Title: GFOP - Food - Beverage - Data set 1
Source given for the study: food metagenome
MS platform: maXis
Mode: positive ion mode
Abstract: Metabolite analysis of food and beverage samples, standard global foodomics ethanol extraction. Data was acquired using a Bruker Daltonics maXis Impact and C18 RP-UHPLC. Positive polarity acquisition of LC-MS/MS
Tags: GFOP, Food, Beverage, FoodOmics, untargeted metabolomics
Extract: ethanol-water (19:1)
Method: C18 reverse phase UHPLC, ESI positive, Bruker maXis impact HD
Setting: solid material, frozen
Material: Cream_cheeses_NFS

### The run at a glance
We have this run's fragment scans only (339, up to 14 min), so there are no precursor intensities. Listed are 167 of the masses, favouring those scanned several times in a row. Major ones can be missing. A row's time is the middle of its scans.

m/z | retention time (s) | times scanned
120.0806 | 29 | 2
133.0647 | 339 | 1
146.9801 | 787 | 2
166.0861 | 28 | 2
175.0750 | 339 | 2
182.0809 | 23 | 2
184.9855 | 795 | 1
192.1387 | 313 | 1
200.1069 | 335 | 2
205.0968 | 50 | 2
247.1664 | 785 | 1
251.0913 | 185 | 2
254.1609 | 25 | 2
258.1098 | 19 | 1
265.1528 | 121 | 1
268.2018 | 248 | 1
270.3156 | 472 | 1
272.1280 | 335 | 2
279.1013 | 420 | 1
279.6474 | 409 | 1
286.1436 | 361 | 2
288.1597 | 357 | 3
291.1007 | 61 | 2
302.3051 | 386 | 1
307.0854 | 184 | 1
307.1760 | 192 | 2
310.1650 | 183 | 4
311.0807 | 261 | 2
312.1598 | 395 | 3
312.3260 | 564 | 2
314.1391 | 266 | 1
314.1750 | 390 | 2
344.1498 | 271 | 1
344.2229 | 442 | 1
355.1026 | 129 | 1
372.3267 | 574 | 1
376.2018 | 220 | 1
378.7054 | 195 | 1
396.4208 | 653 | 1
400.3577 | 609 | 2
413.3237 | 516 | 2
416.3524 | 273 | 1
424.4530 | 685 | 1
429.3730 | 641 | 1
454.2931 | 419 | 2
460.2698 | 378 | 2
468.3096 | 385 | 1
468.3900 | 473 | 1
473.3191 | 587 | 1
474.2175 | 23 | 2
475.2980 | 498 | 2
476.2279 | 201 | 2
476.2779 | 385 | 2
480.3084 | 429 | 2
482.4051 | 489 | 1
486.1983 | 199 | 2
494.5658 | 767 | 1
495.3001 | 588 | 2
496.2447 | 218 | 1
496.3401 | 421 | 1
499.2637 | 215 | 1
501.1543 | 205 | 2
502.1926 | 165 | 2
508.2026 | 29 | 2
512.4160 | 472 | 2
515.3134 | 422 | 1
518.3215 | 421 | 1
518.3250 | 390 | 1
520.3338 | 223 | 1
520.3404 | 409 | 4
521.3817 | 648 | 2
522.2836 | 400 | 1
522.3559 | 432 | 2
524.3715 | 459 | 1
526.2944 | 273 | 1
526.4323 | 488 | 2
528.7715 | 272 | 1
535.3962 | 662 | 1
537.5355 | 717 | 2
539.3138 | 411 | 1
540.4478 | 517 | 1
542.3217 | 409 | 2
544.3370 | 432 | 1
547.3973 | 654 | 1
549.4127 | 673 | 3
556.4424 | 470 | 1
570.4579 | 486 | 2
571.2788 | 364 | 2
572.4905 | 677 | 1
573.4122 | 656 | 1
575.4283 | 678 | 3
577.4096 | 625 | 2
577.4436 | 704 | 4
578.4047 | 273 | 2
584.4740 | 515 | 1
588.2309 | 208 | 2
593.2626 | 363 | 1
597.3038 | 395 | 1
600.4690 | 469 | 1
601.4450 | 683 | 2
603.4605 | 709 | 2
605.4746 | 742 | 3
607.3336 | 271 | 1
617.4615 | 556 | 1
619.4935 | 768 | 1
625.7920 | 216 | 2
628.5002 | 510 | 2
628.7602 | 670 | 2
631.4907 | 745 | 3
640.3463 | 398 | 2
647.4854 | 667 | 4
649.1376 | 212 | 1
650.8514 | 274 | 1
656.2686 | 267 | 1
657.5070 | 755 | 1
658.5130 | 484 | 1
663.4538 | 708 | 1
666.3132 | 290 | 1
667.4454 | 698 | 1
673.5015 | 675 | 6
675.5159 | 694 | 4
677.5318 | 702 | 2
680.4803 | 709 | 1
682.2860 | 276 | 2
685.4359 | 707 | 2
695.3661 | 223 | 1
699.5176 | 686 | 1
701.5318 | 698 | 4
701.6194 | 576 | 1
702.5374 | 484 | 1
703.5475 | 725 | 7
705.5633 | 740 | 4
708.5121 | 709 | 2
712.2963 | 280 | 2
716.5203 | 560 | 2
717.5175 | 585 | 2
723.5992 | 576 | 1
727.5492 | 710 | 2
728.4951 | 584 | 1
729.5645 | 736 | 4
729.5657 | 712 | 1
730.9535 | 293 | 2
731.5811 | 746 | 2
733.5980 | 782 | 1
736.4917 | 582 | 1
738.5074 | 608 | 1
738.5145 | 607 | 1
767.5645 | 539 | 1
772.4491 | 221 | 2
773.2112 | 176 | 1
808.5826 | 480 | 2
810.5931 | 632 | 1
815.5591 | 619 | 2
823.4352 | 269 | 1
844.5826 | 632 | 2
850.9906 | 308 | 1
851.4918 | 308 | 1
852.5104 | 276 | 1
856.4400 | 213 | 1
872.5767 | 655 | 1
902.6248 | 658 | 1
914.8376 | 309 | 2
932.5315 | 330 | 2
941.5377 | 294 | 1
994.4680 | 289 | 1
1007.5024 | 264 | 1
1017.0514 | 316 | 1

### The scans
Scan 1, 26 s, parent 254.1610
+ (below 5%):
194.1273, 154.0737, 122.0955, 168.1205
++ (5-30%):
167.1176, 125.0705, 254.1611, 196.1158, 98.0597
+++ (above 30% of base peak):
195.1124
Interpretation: Tentatively Verpacamide A, NC(N)=NCCCC1NC(=O)C2CCCN2C1=O or a related isomer (C11H19N5O2, [M+H]+). (p = 0.68). Class: Carboxylic acids and derivatives.
Assigned peaks: 98.0597 C5H8NO+; 125.0705 C6H9N2O+; 167.1176 C9H15N2O+ loss of C2H5N3O; 195.1124 C10H15N2O2+ loss of CH5N3; 254.1611 C11H20N5O2+ precursor

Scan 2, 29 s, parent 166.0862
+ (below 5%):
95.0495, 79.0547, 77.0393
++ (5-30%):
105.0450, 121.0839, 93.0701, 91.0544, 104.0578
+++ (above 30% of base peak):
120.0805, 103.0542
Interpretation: Putatively Phenylalanine (C9H11NO2, [M+H]+): NC(Cc1ccccc1)C(=O)O. Class: Organic acids and derivatives > Carboxylic acids and derivatives.
Assigned peaks: 79.0547 C6H7+ (*c1ccccc1); 91.0544 C7H7+ benzyl/tropylium; 93.0701 C7H9+ (*Cc1ccccc1); 95.0495 C6H7O+ loss of C3H5NO; 103.0542 C8H7+ loss of CH5NO2; 120.0805 C8H10N+ phenylalanine immonium

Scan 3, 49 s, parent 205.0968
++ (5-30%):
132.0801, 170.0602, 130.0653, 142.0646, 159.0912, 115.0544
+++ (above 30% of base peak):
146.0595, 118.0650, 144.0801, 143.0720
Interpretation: Tryptophan, C11H12N2O2, [M+H]+, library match (level 2). SMILES c1cccc2c(CC(N)C(=O)O)c[nH]c12. Class: Organoheterocyclic compounds / Indoles and derivatives.
Assigned peaks: 115.0544 C9H7+ loss of C2H6N2O2; 118.0650 C8H8N+ (*c1c[nH]c2ccccc12); 130.0653 C9H8N+ indolylmethyl (quinolinium); 132.0801 C9H10N+ (*Cc1c[nH]c2ccccc12); 142.0646 C10H8N+ loss of CH5NO2; 143.0720 C10H9N+•; 144.0801 C10H10N+ loss of CH3NO2; 146.0595 C9H8NO+ loss of C2H5NO; 159.0912 C10H11N2+ tryptophan immonium; 170.0602 C11H8NO+ loss of H2O + NH3

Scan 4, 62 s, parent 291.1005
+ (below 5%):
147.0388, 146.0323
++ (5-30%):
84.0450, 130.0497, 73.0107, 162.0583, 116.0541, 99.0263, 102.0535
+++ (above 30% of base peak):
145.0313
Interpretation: Tentatively CC=CSCC(NC(=O)CCC(N)C(=O)O)C(=O)O (C11H18N2O5S, [M+H]+). (p = 0.65). Class: Carboxylic acids and derivatives.
Chance of each structure for C11H18N2O5S [M+H]+: CC=CSCC(NC(=O)CCC(N)C(=O)O)C(=O)O (0.65); none of these (0.35)
Assigned peaks: 73.0107 C3H5S+; 84.0450 C4H6NO+; 99.0263 C5H7S+; 130.0497 C5H8NO3+; 145.0313 C6H9O2S+; 162.0583 C6H12NO2S+

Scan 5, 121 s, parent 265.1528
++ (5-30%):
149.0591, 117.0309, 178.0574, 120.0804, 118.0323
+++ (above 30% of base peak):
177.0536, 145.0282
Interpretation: Best structure, with high confidence: Feruloylputrescine, COc1cc(C=CC(=O)NCCCCN)ccc1O (C14H20N2O3, [M+H]+). (p = 0.96). Class: Cinnamic acids and derivatives.
Chance of each structure for C14H20N2O3 [M+H]+: Feruloylputrescine, COc1cc(C=CC(=O)NCCCCN)ccc1O (0.96); none of these (0.04)
Assigned peaks: 120.0804 C8H10N+; 145.0282 C9H5O2+; 149.0591 C9H9O2+ (*C=Cc1ccc(O)c(OC)c1); 177.0536 C10H9O3+ feruloyl acylium

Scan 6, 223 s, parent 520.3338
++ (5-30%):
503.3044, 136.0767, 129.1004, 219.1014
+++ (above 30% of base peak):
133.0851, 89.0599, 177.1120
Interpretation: Best structure, with high confidence: undecaethylene glycol, OCCOCCOCCOCCOCCOCCOCCOCCOCCOCCOCCO (C22H46O12, [M+NH4]+). (p = 0.92). Class: Organooxygen compounds.
Chance of each structure for C22H46O12 [M+NH4]+: undecaethylene glycol, OCCOCCOCCOCCOCCOCCOCCOCCOCCOCCOCCO (0.92); none of these (0.08)
Assigned peaks: 89.0599 C4H9O2+ (*CCOCCO); 133.0851 C6H13O3+ (*CCOCCOCCO); 177.1120 C8H17O4+ (*CCOCCOCCOCCO); 219.1014 C13H15O3+; 503.3044 C22H47O12+ loss of NH3

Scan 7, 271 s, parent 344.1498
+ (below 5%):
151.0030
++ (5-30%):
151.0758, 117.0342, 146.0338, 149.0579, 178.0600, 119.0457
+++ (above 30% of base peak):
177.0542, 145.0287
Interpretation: [M+H]+ of n-feruloyl-3-methoxytyramine (C19H21NO5); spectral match. c1cc(O)c(OC)cc1CCN=C(O)C=Cc1ccc(O)c(OC)c1. Compound class: Cinnamic acids and derivatives.
Assigned peaks: 117.0342 C8H5O+; 145.0287 C9H5O2+; 151.0758 C9H11O2+; 177.0542 C10H9O3+

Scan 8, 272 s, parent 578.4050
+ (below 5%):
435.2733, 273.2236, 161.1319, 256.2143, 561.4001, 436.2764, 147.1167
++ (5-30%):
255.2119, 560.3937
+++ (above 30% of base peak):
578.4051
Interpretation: [M+H]+ of C33H55NO7; probably CC1CCC2(NC1)OC1CC3C4CCC5CC(OC6OC(CO)C(O)C(O)C6O)CCC5(C)C4CCC3(C)C1C2C or a near isomer. (p = 0.70). Class: Steroids and steroid derivatives.
Assigned peaks: 147.1167 C11H15+; 161.1319 C12H17+; 255.2119 C19H27+; 435.2733 C25H39O6+; 560.3937 C33H54NO6+ loss of H2O; 561.4001 C33H55NO6+•; 578.4051 C33H56NO7+ precursor

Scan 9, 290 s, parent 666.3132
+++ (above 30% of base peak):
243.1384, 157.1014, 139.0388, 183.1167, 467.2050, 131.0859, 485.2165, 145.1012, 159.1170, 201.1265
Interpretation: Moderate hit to Natamycin, CC1CC=CC=CC=CC=CC(OC2OC(C)C(O)C(N)C2O)CC2OC(O)(CC(O)CC3OC3C=CC(=O)O1)CC(O)C2C(=O)O; C33H47NO13 as [M+H]+. The formula is firmer than the structure. Class: Organic oxygen compounds > Organooxygen compounds.
Assigned peaks: 131.0859 C10H11+; 139.0388 C7H7O3+; 145.1012 C11H13+; 157.1014 C12H13+; 159.1170 C12H15+; 183.1167 C14H15+; 201.1265 C14H17O+; 243.1384 C16H19O2+; 485.2165 C27H33O8+

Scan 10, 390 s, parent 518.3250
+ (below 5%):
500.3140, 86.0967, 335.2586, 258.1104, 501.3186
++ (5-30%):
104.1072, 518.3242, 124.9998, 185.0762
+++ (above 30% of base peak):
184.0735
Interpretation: LPC 18:3, C26H48NO7P, [M+H]+; lysophosphatidylcholine by its class-specific fragments.
Assigned peaks: 104.1072 C5H14NO+; 124.9998 C2H6O4P+; 184.0735 C5H15NO4P+; 500.3140 C26H47NO6P+ loss of H2O; 518.3242 C26H49NO7P+ precursor

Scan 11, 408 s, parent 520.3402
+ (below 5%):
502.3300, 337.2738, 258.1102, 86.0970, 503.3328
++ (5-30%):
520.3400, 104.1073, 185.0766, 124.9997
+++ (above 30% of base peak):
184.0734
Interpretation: lysophosphatidylcholine; LPC 18:2; C26H50NO7P; [M+H]+.
Assigned peaks: 104.1073 C5H14NO+; 124.9997 C2H6O4P+; 184.0734 C5H15NO4P+; 502.3300 C26H49NO6P+ loss of H2O; 520.3400 C26H51NO7P+ precursor

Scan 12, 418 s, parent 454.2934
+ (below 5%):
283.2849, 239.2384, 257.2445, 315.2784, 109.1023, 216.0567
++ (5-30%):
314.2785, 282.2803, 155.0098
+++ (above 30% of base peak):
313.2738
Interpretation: Fragments are those of a lysophosphatidylethanolamine. Mass fits LPE 16:0, C21H44NO7P, as [M+H]+. The spectrum gives chain length, not branching or attachment site.
Assigned peaks: 155.0098 C3H8O5P+; 282.2803 C18H36NO+; 313.2738 C19H37O3+

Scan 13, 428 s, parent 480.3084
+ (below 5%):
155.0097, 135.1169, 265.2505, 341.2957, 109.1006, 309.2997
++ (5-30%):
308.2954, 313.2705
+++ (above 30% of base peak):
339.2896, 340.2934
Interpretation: lysophosphatidylethanolamine; LPE 18:1; C23H46NO7P; [M+H]+.
Assigned peaks: 135.1169 C10H15+; 155.0097 C3H8O5P+; 308.2954 C20H38NO+; 339.2896 C21H39O3+

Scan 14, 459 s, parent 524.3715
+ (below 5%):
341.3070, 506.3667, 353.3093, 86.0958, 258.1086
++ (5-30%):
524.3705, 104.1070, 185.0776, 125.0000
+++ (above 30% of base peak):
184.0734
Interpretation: Lipid: LPC 18:0 (C26H54NO7P, [M+H]+). The spectrum gives chain length, not branching or attachment site.
Assigned peaks: 104.1070 C5H14NO+; 125.0000 C2H6O4P+; 184.0734 C5H15NO4P+; 524.3705 C26H55NO7P+ precursor

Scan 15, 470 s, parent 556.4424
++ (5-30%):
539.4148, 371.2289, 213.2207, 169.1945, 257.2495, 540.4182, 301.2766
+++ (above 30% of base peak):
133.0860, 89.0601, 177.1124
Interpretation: Tentatively Octaethylene glycol monododecyl ether, CCCCCCCCCCCCOCCOCCOCCOCCOCCOCCOCCOCCO or a related isomer (C28H58O9, [M+NH4]+). (p = 0.56). Class: Organooxygen compounds.
Assigned peaks: 89.0601 C4H9O2+; 133.0860 C6H13O3+; 169.1945 C12H25+; 177.1124 C8H17O4+; 213.2207 C14H29O+; 301.2766 C21H35N+•; 371.2289 C16H35O9+; 539.4148 C28H59O9+ loss of NH3

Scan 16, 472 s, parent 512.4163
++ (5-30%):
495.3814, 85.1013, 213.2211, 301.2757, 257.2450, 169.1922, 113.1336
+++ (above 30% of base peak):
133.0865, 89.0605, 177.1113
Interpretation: Tentatively Dodecylheptaglycol, CCCCCCCCCCCCOCCOCCOCCOCCOCCOCCOCCO or a related isomer (C26H54O8, [M+NH4]+). (p = 0.68). Class: Organooxygen compounds.
Assigned peaks: 85.1013 C6H13+; 89.0605 C4H9O2+; 133.0865 C6H13O3+; 177.1113 C8H17O4+; 213.2211 C14H29O+

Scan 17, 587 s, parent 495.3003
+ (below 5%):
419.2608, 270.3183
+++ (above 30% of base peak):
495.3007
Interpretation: [M]+ of C33H39N2O2, probably Cc1ccc(-c2ccc3c(c2)C=C(C(=O)Nc2ccc(C[N+](C)(C)C4CCOCC4)cc2)CCC3)cc1. This scan alone may not settle the call. (p = 0.72).
Chance of each structure for C33H39N2O2 [M]+: Cc1ccc(-c2ccc3c(c2)C=C(C(=O)Nc2ccc(C[N+](C)(C)C4CCOCC4)cc2)CCC3)cc1 (0.72); none of these (0.28)
Assigned peaks: 419.2608 C31H33N+•; 495.3007 C33H39N2O2+ precursor

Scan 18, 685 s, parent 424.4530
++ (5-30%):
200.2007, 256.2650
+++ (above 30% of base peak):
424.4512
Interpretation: Tentatively N-hexadecyldodecanamide, CCCCCCCCCCCCCCCCNC(=O)CCCCCCCCCCC or a related isomer (C28H57NO, [M+H]+). This scan alone may not settle the call. (p = 0.50).
Chance of each structure for C28H57NO [M+H]+: N-hexadecyldodecanamide, CCCCCCCCCCCCCCCCNC(=O)CCCCCCCCCCC (0.32); N-dodecylhexadecanamide, CCCCCCCCCCCCCCCC(=O)NCCCCCCCCCCCC (0.21); N-tetradecyltetradecanamide, CCCCCCCCCCCCCCNC(=O)CCCCCCCCCCCCC (0.15); none of these (0.32)
Assigned peaks: 200.2007 C12H26NO+; 424.4512 C28H58NO+ precursor

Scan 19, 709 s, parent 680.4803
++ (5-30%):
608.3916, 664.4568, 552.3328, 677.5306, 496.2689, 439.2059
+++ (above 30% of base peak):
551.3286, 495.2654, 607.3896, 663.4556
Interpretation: [M+NH4]+ of C42H63O4P, probably Tris(2,4-di-tert-butylphenyl)phosphate, CC(C)(C)c1ccc(OP(=O)(Oc2ccc(C(C)(C)C)cc2C(C)(C)C)Oc2ccc(C(C)(C)C)cc2C(C)(C)C)c(C(C)(C)C)c1. (p = 0.80). Class: Organic phosphoric acids and derivatives.
Chance of each structure for C42H63O4P [M+NH4]+: Tris(2,4-di-tert-butylphenyl)phosphate, CC(C)(C)c1ccc(OP(=O)(Oc2ccc(C(C)(C)C)cc2C(C)(C)C)Oc2ccc(C(C)(C)C)cc2C(C)(C)C)c(C(C)(C)C)c1 (0.80); none of these (0.20)
Assigned peaks: 495.2654 C30H40O4P+; 551.3286 C34H48O4P+; 607.3896 C38H56O4P+ loss of C4H11N; 663.4556 C42H64O4P+ loss of NH3

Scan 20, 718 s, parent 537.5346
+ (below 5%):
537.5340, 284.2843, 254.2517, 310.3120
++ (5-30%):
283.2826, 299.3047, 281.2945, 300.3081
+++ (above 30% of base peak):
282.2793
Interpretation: Tentatively N-[2-(hexadecanoylamino)ethyl]hexadecanamide, CCCCCCCCCCCCCCCC(=O)NCCNC(=O)CCCCCCCCCCCCCCC or a related isomer (C34H68N2O2, [M+H]+). (p = 0.68). Class: Fatty Acyls.
Assigned peaks: 281.2945 C18H37N2+; 282.2793 C18H36NO+; 299.3047 C18H39N2O+; 537.5340 C34H69N2O2+ precursor

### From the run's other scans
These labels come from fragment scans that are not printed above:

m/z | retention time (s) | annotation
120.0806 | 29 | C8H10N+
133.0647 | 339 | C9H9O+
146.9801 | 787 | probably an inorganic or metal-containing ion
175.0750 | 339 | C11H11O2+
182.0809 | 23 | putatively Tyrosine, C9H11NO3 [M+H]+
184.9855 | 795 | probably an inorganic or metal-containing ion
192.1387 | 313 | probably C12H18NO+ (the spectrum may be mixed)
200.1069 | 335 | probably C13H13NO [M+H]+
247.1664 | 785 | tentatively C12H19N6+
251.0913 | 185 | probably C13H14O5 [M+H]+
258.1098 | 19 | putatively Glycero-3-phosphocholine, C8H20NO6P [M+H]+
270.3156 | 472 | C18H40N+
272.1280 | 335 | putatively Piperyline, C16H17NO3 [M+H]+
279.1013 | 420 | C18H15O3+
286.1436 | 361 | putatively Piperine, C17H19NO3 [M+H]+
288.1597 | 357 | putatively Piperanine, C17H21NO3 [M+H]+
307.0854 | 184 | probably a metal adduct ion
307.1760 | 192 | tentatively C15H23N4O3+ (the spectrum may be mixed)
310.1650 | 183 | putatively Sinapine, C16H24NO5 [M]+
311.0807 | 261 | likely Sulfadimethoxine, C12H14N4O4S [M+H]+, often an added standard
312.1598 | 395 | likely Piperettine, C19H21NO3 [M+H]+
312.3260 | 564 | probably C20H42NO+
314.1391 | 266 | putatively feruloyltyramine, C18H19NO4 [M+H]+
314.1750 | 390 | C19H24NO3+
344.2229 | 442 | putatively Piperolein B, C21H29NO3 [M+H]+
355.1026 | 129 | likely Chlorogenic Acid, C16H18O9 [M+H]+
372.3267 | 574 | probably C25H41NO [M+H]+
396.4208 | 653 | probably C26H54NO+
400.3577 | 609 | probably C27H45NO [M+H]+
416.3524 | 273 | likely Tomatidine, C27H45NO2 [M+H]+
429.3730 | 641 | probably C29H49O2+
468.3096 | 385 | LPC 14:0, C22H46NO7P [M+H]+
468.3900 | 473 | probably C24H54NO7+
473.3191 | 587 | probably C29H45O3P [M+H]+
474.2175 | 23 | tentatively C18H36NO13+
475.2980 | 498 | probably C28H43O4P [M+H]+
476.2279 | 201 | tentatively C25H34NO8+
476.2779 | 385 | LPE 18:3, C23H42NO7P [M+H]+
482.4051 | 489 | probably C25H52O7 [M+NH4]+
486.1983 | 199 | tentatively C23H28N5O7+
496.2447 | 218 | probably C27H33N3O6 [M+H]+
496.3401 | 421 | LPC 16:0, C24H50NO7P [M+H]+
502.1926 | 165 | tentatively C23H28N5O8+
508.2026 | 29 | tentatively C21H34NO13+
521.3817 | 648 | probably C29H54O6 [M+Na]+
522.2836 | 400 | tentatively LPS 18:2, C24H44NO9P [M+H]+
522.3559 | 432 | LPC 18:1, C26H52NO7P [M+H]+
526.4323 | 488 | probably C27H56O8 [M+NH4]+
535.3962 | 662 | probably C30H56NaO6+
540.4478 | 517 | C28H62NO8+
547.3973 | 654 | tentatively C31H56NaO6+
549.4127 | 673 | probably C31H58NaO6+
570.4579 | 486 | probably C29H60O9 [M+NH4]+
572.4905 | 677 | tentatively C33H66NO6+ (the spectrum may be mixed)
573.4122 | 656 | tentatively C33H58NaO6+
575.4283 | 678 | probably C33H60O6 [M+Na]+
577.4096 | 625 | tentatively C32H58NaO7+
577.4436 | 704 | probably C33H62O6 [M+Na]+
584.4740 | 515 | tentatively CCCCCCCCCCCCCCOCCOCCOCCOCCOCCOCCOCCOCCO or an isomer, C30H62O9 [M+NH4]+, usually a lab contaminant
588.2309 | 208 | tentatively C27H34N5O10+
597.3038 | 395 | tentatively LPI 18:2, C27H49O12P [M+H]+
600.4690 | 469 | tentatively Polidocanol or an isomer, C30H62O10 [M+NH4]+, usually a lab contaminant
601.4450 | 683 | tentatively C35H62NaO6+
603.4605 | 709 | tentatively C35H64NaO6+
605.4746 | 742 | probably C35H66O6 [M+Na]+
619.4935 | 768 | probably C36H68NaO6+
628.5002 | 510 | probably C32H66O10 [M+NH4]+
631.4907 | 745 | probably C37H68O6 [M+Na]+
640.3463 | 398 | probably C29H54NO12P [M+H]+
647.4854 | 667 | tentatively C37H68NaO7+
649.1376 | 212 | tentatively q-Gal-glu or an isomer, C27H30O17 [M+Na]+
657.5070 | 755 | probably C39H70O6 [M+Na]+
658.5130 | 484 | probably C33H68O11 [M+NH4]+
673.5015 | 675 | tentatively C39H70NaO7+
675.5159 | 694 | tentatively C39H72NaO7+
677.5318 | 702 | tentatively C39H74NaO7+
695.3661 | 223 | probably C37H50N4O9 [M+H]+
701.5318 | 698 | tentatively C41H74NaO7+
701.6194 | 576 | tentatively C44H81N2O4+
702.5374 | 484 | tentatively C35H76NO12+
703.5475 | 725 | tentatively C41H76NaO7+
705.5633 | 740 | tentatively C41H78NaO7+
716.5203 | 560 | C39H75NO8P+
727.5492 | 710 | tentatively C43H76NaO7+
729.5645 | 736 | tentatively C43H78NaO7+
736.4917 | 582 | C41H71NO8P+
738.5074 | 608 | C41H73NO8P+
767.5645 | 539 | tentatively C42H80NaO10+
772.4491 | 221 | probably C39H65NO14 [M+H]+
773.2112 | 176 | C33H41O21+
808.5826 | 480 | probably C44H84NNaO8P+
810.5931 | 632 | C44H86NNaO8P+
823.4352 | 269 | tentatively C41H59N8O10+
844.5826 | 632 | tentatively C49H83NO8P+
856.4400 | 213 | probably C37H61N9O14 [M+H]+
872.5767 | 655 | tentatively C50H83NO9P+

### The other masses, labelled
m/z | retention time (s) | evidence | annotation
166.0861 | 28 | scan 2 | putatively Phenylalanine, C9H11NO2 [M+H]+
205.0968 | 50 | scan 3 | putatively Tryptophan, C11H12N2O2 [M+H]+
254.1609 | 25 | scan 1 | tentatively Verpacamide A or an isomer, C11H19N5O2 [M+H]+
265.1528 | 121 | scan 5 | Feruloylputrescine, C14H20N2O3 [M+H]+
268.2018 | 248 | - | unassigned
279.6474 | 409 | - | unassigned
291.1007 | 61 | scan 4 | tentatively CC=CSCC(NC(=O)CCC(N)C(=O)O)C(=O)O, C11H18N2O5S [M+H]+
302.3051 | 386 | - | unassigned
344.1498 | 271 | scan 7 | putatively n-feruloyl-3-methoxytyramine, C19H21NO5 [M+H]+
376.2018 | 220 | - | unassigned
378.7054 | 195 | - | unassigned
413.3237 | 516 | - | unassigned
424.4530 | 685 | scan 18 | tentatively N-hexadecyldodecanamide or an isomer, C28H57NO [M+H]+
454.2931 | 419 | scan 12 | LPE 16:0, C21H44NO7P [M+H]+
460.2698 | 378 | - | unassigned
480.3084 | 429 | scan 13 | LPE 18:1, C23H46NO7P [M+H]+
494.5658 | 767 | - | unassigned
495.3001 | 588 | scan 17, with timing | likely Cc1ccc(-c2ccc3c(c2)C=C(C(=O)Nc2ccc(C[N+](C)(C)C4CCOCC4)cc2)CCC3)cc1, C33H39N2O2 [M]+, though it may just be [M+Na]+ of the molecule that gives 473.3191 (C29H45O3P)
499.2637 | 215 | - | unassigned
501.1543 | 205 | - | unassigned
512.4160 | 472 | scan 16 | tentatively Dodecylheptaglycol or an isomer, C26H54O8 [M+NH4]+, usually a lab contaminant
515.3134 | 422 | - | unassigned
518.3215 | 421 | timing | probably [M+Na]+ of the molecule that gives 496.3401 (LPC 16:0)
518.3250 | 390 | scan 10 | LPC 18:3, C26H48NO7P [M+H]+
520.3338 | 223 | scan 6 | undecaethylene glycol, C22H46O12 [M+NH4]+, usually a lab contaminant
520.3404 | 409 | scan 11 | LPC 18:2, C26H50NO7P [M+H]+
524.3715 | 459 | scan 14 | LPC 18:0, C26H54NO7P [M+H]+
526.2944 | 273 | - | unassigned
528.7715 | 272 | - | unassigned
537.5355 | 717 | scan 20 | tentatively N-[2-(hexadecanoylamino)ethyl]hexadecanamide or an isomer, C34H68N2O2 [M+H]+, usually a lab contaminant
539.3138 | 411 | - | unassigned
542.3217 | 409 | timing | probably [M+Na]+ of the molecule that gives 520.3404 (LPC 18:2)
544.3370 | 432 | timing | probably [M+Na]+ of the molecule that gives 522.3559 (LPC 18:1)
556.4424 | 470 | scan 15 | tentatively Octaethylene glycol monododecyl ether or an isomer, C28H58O9 [M+NH4]+, usually a lab contaminant
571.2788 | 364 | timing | probably [2M+H]+ of the molecule that gives 286.1436 (putatively Piperine)
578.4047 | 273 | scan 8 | likely CC1CCC2(NC1)OC1CC3C4CCC5CC(OC6OC(CO)C(O)C(O)C6O)CCC5(C)C4CCC3(C)C1C2C or an isomer, C33H55NO7 [M+H]+
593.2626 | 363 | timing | probably [2M+Na]+ of the molecule that gives 286.1436 (putatively Piperine)
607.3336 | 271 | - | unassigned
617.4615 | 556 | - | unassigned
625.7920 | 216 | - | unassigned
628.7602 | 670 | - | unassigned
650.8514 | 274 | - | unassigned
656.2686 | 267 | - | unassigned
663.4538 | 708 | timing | probably [M+H]+ of the molecule that gives 680.4803 (likely Tris(2,4-di-tert-butylphenyl)phosphate), usually a lab contaminant
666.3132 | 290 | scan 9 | tentatively Natamycin or an isomer, C33H47NO13 [M+H]+
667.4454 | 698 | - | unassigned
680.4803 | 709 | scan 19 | likely Tris(2,4-di-tert-butylphenyl)phosphate, C42H63O4P [M+NH4]+, usually a lab contaminant
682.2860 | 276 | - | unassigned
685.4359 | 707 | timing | probably [M+Na]+ of the molecule that gives 680.4803 (likely Tris(2,4-di-tert-butylphenyl)phosphate), usually a lab contaminant
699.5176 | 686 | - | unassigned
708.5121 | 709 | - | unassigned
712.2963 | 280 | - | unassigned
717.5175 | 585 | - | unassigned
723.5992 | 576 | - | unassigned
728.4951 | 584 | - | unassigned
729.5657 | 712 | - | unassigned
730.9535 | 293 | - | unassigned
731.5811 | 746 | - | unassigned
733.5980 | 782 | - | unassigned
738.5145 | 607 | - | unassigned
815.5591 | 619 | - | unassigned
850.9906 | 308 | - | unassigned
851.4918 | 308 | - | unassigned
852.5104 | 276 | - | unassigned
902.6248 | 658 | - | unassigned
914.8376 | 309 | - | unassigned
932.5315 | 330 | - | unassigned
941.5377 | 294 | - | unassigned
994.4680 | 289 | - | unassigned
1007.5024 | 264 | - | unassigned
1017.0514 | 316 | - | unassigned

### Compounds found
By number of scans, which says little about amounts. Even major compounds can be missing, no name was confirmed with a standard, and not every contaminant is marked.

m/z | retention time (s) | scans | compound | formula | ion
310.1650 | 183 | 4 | putatively Sinapine | C16H24NO5 | [M]+
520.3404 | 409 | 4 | LPC 18:2 | C26H50NO7P | [M+H]+
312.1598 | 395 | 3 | likely Piperettine | C19H21NO3 | [M+H]+
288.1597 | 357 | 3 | putatively Piperanine | C17H21NO3 | [M+H]+
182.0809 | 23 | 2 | putatively Tyrosine | C9H11NO3 | [M+H]+
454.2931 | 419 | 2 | LPE 16:0 | C21H44NO7P | [M+H]+
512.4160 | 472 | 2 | tentatively Dodecylheptaglycol or an isomer, usually a lab contaminant | C26H54O8 | [M+NH4]+
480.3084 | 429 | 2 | LPE 18:1 | C23H46NO7P | [M+H]+
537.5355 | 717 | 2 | tentatively N-[2-(hexadecanoylamino)ethyl]hexadecanamide or an isomer, usually a lab contaminant | C34H68N2O2 | [M+H]+
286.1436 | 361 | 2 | putatively Piperine | C17H19NO3 | [M+H]+
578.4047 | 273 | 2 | likely CC1CCC2(NC1)OC1CC3C4CCC5CC(OC6OC(CO)C(O)C(O)C6O)CCC5(C)C4CCC3(C)C1C2C or an isomer | C33H55NO7 | [M+H]+
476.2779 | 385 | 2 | LPE 18:3 | C23H42NO7P | [M+H]+
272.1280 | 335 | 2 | putatively Piperyline | C16H17NO3 | [M+H]+
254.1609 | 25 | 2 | tentatively Verpacamide A or an isomer | C11H19N5O2 | [M+H]+
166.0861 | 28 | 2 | putatively Phenylalanine | C9H11NO2 | [M+H]+
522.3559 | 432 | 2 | LPC 18:1 | C26H52NO7P | [M+H]+
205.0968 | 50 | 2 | putatively Tryptophan | C11H12N2O2 | [M+H]+
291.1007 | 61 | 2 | tentatively CC=CSCC(NC(=O)CCC(N)C(=O)O)C(=O)O | C11H18N2O5S | [M+H]+
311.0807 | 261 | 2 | likely Sulfadimethoxine, often an added standard | C12H14N4O4S | [M+H]+
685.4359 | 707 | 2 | likely Tris(2,4-di-tert-butylphenyl)phosphate, usually a lab contaminant | C42H63O4P | probably [M+Na]+
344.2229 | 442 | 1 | putatively Piperolein B | C21H29NO3 | [M+H]+
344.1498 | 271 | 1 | putatively n-feruloyl-3-methoxytyramine | C19H21NO5 | [M+H]+
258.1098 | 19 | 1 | putatively Glycero-3-phosphocholine | C8H20NO6P | [M+H]+
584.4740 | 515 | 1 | tentatively CCCCCCCCCCCCCCOCCOCCOCCOCCOCCOCCOCCOCCO or an isomer, usually a lab contaminant | C30H62O9 | [M+NH4]+
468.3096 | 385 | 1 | LPC 14:0 | C22H46NO7P | [M+H]+
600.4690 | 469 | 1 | tentatively Polidocanol or an isomer, usually a lab contaminant | C30H62O10 | [M+NH4]+
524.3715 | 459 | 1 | LPC 18:0 | C26H54NO7P | [M+H]+
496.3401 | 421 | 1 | LPC 16:0 | C24H50NO7P | [M+H]+
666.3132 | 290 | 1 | tentatively Natamycin or an isomer | C33H47NO13 | [M+H]+
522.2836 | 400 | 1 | tentatively LPS 18:2 | C24H44NO9P | [M+H]+
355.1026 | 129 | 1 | likely Chlorogenic Acid | C16H18O9 | [M+H]+
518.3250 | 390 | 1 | LPC 18:3 | C26H48NO7P | [M+H]+
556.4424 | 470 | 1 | tentatively Octaethylene glycol monododecyl ether or an isomer, usually a lab contaminant | C28H58O9 | [M+NH4]+
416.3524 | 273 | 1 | likely Tomatidine | C27H45NO2 | [M+H]+
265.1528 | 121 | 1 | Feruloylputrescine | C14H20N2O3 | [M+H]+
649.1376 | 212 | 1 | tentatively q-Gal-glu or an isomer | C27H30O17 | [M+Na]+
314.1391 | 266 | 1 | putatively feruloyltyramine | C18H19NO4 | [M+H]+
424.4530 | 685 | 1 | tentatively N-hexadecyldodecanamide or an isomer | C28H57NO | [M+H]+
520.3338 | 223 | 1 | undecaethylene glycol, usually a lab contaminant | C22H46O12 | [M+NH4]+
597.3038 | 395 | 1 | tentatively LPI 18:2 | C27H49O12P | [M+H]+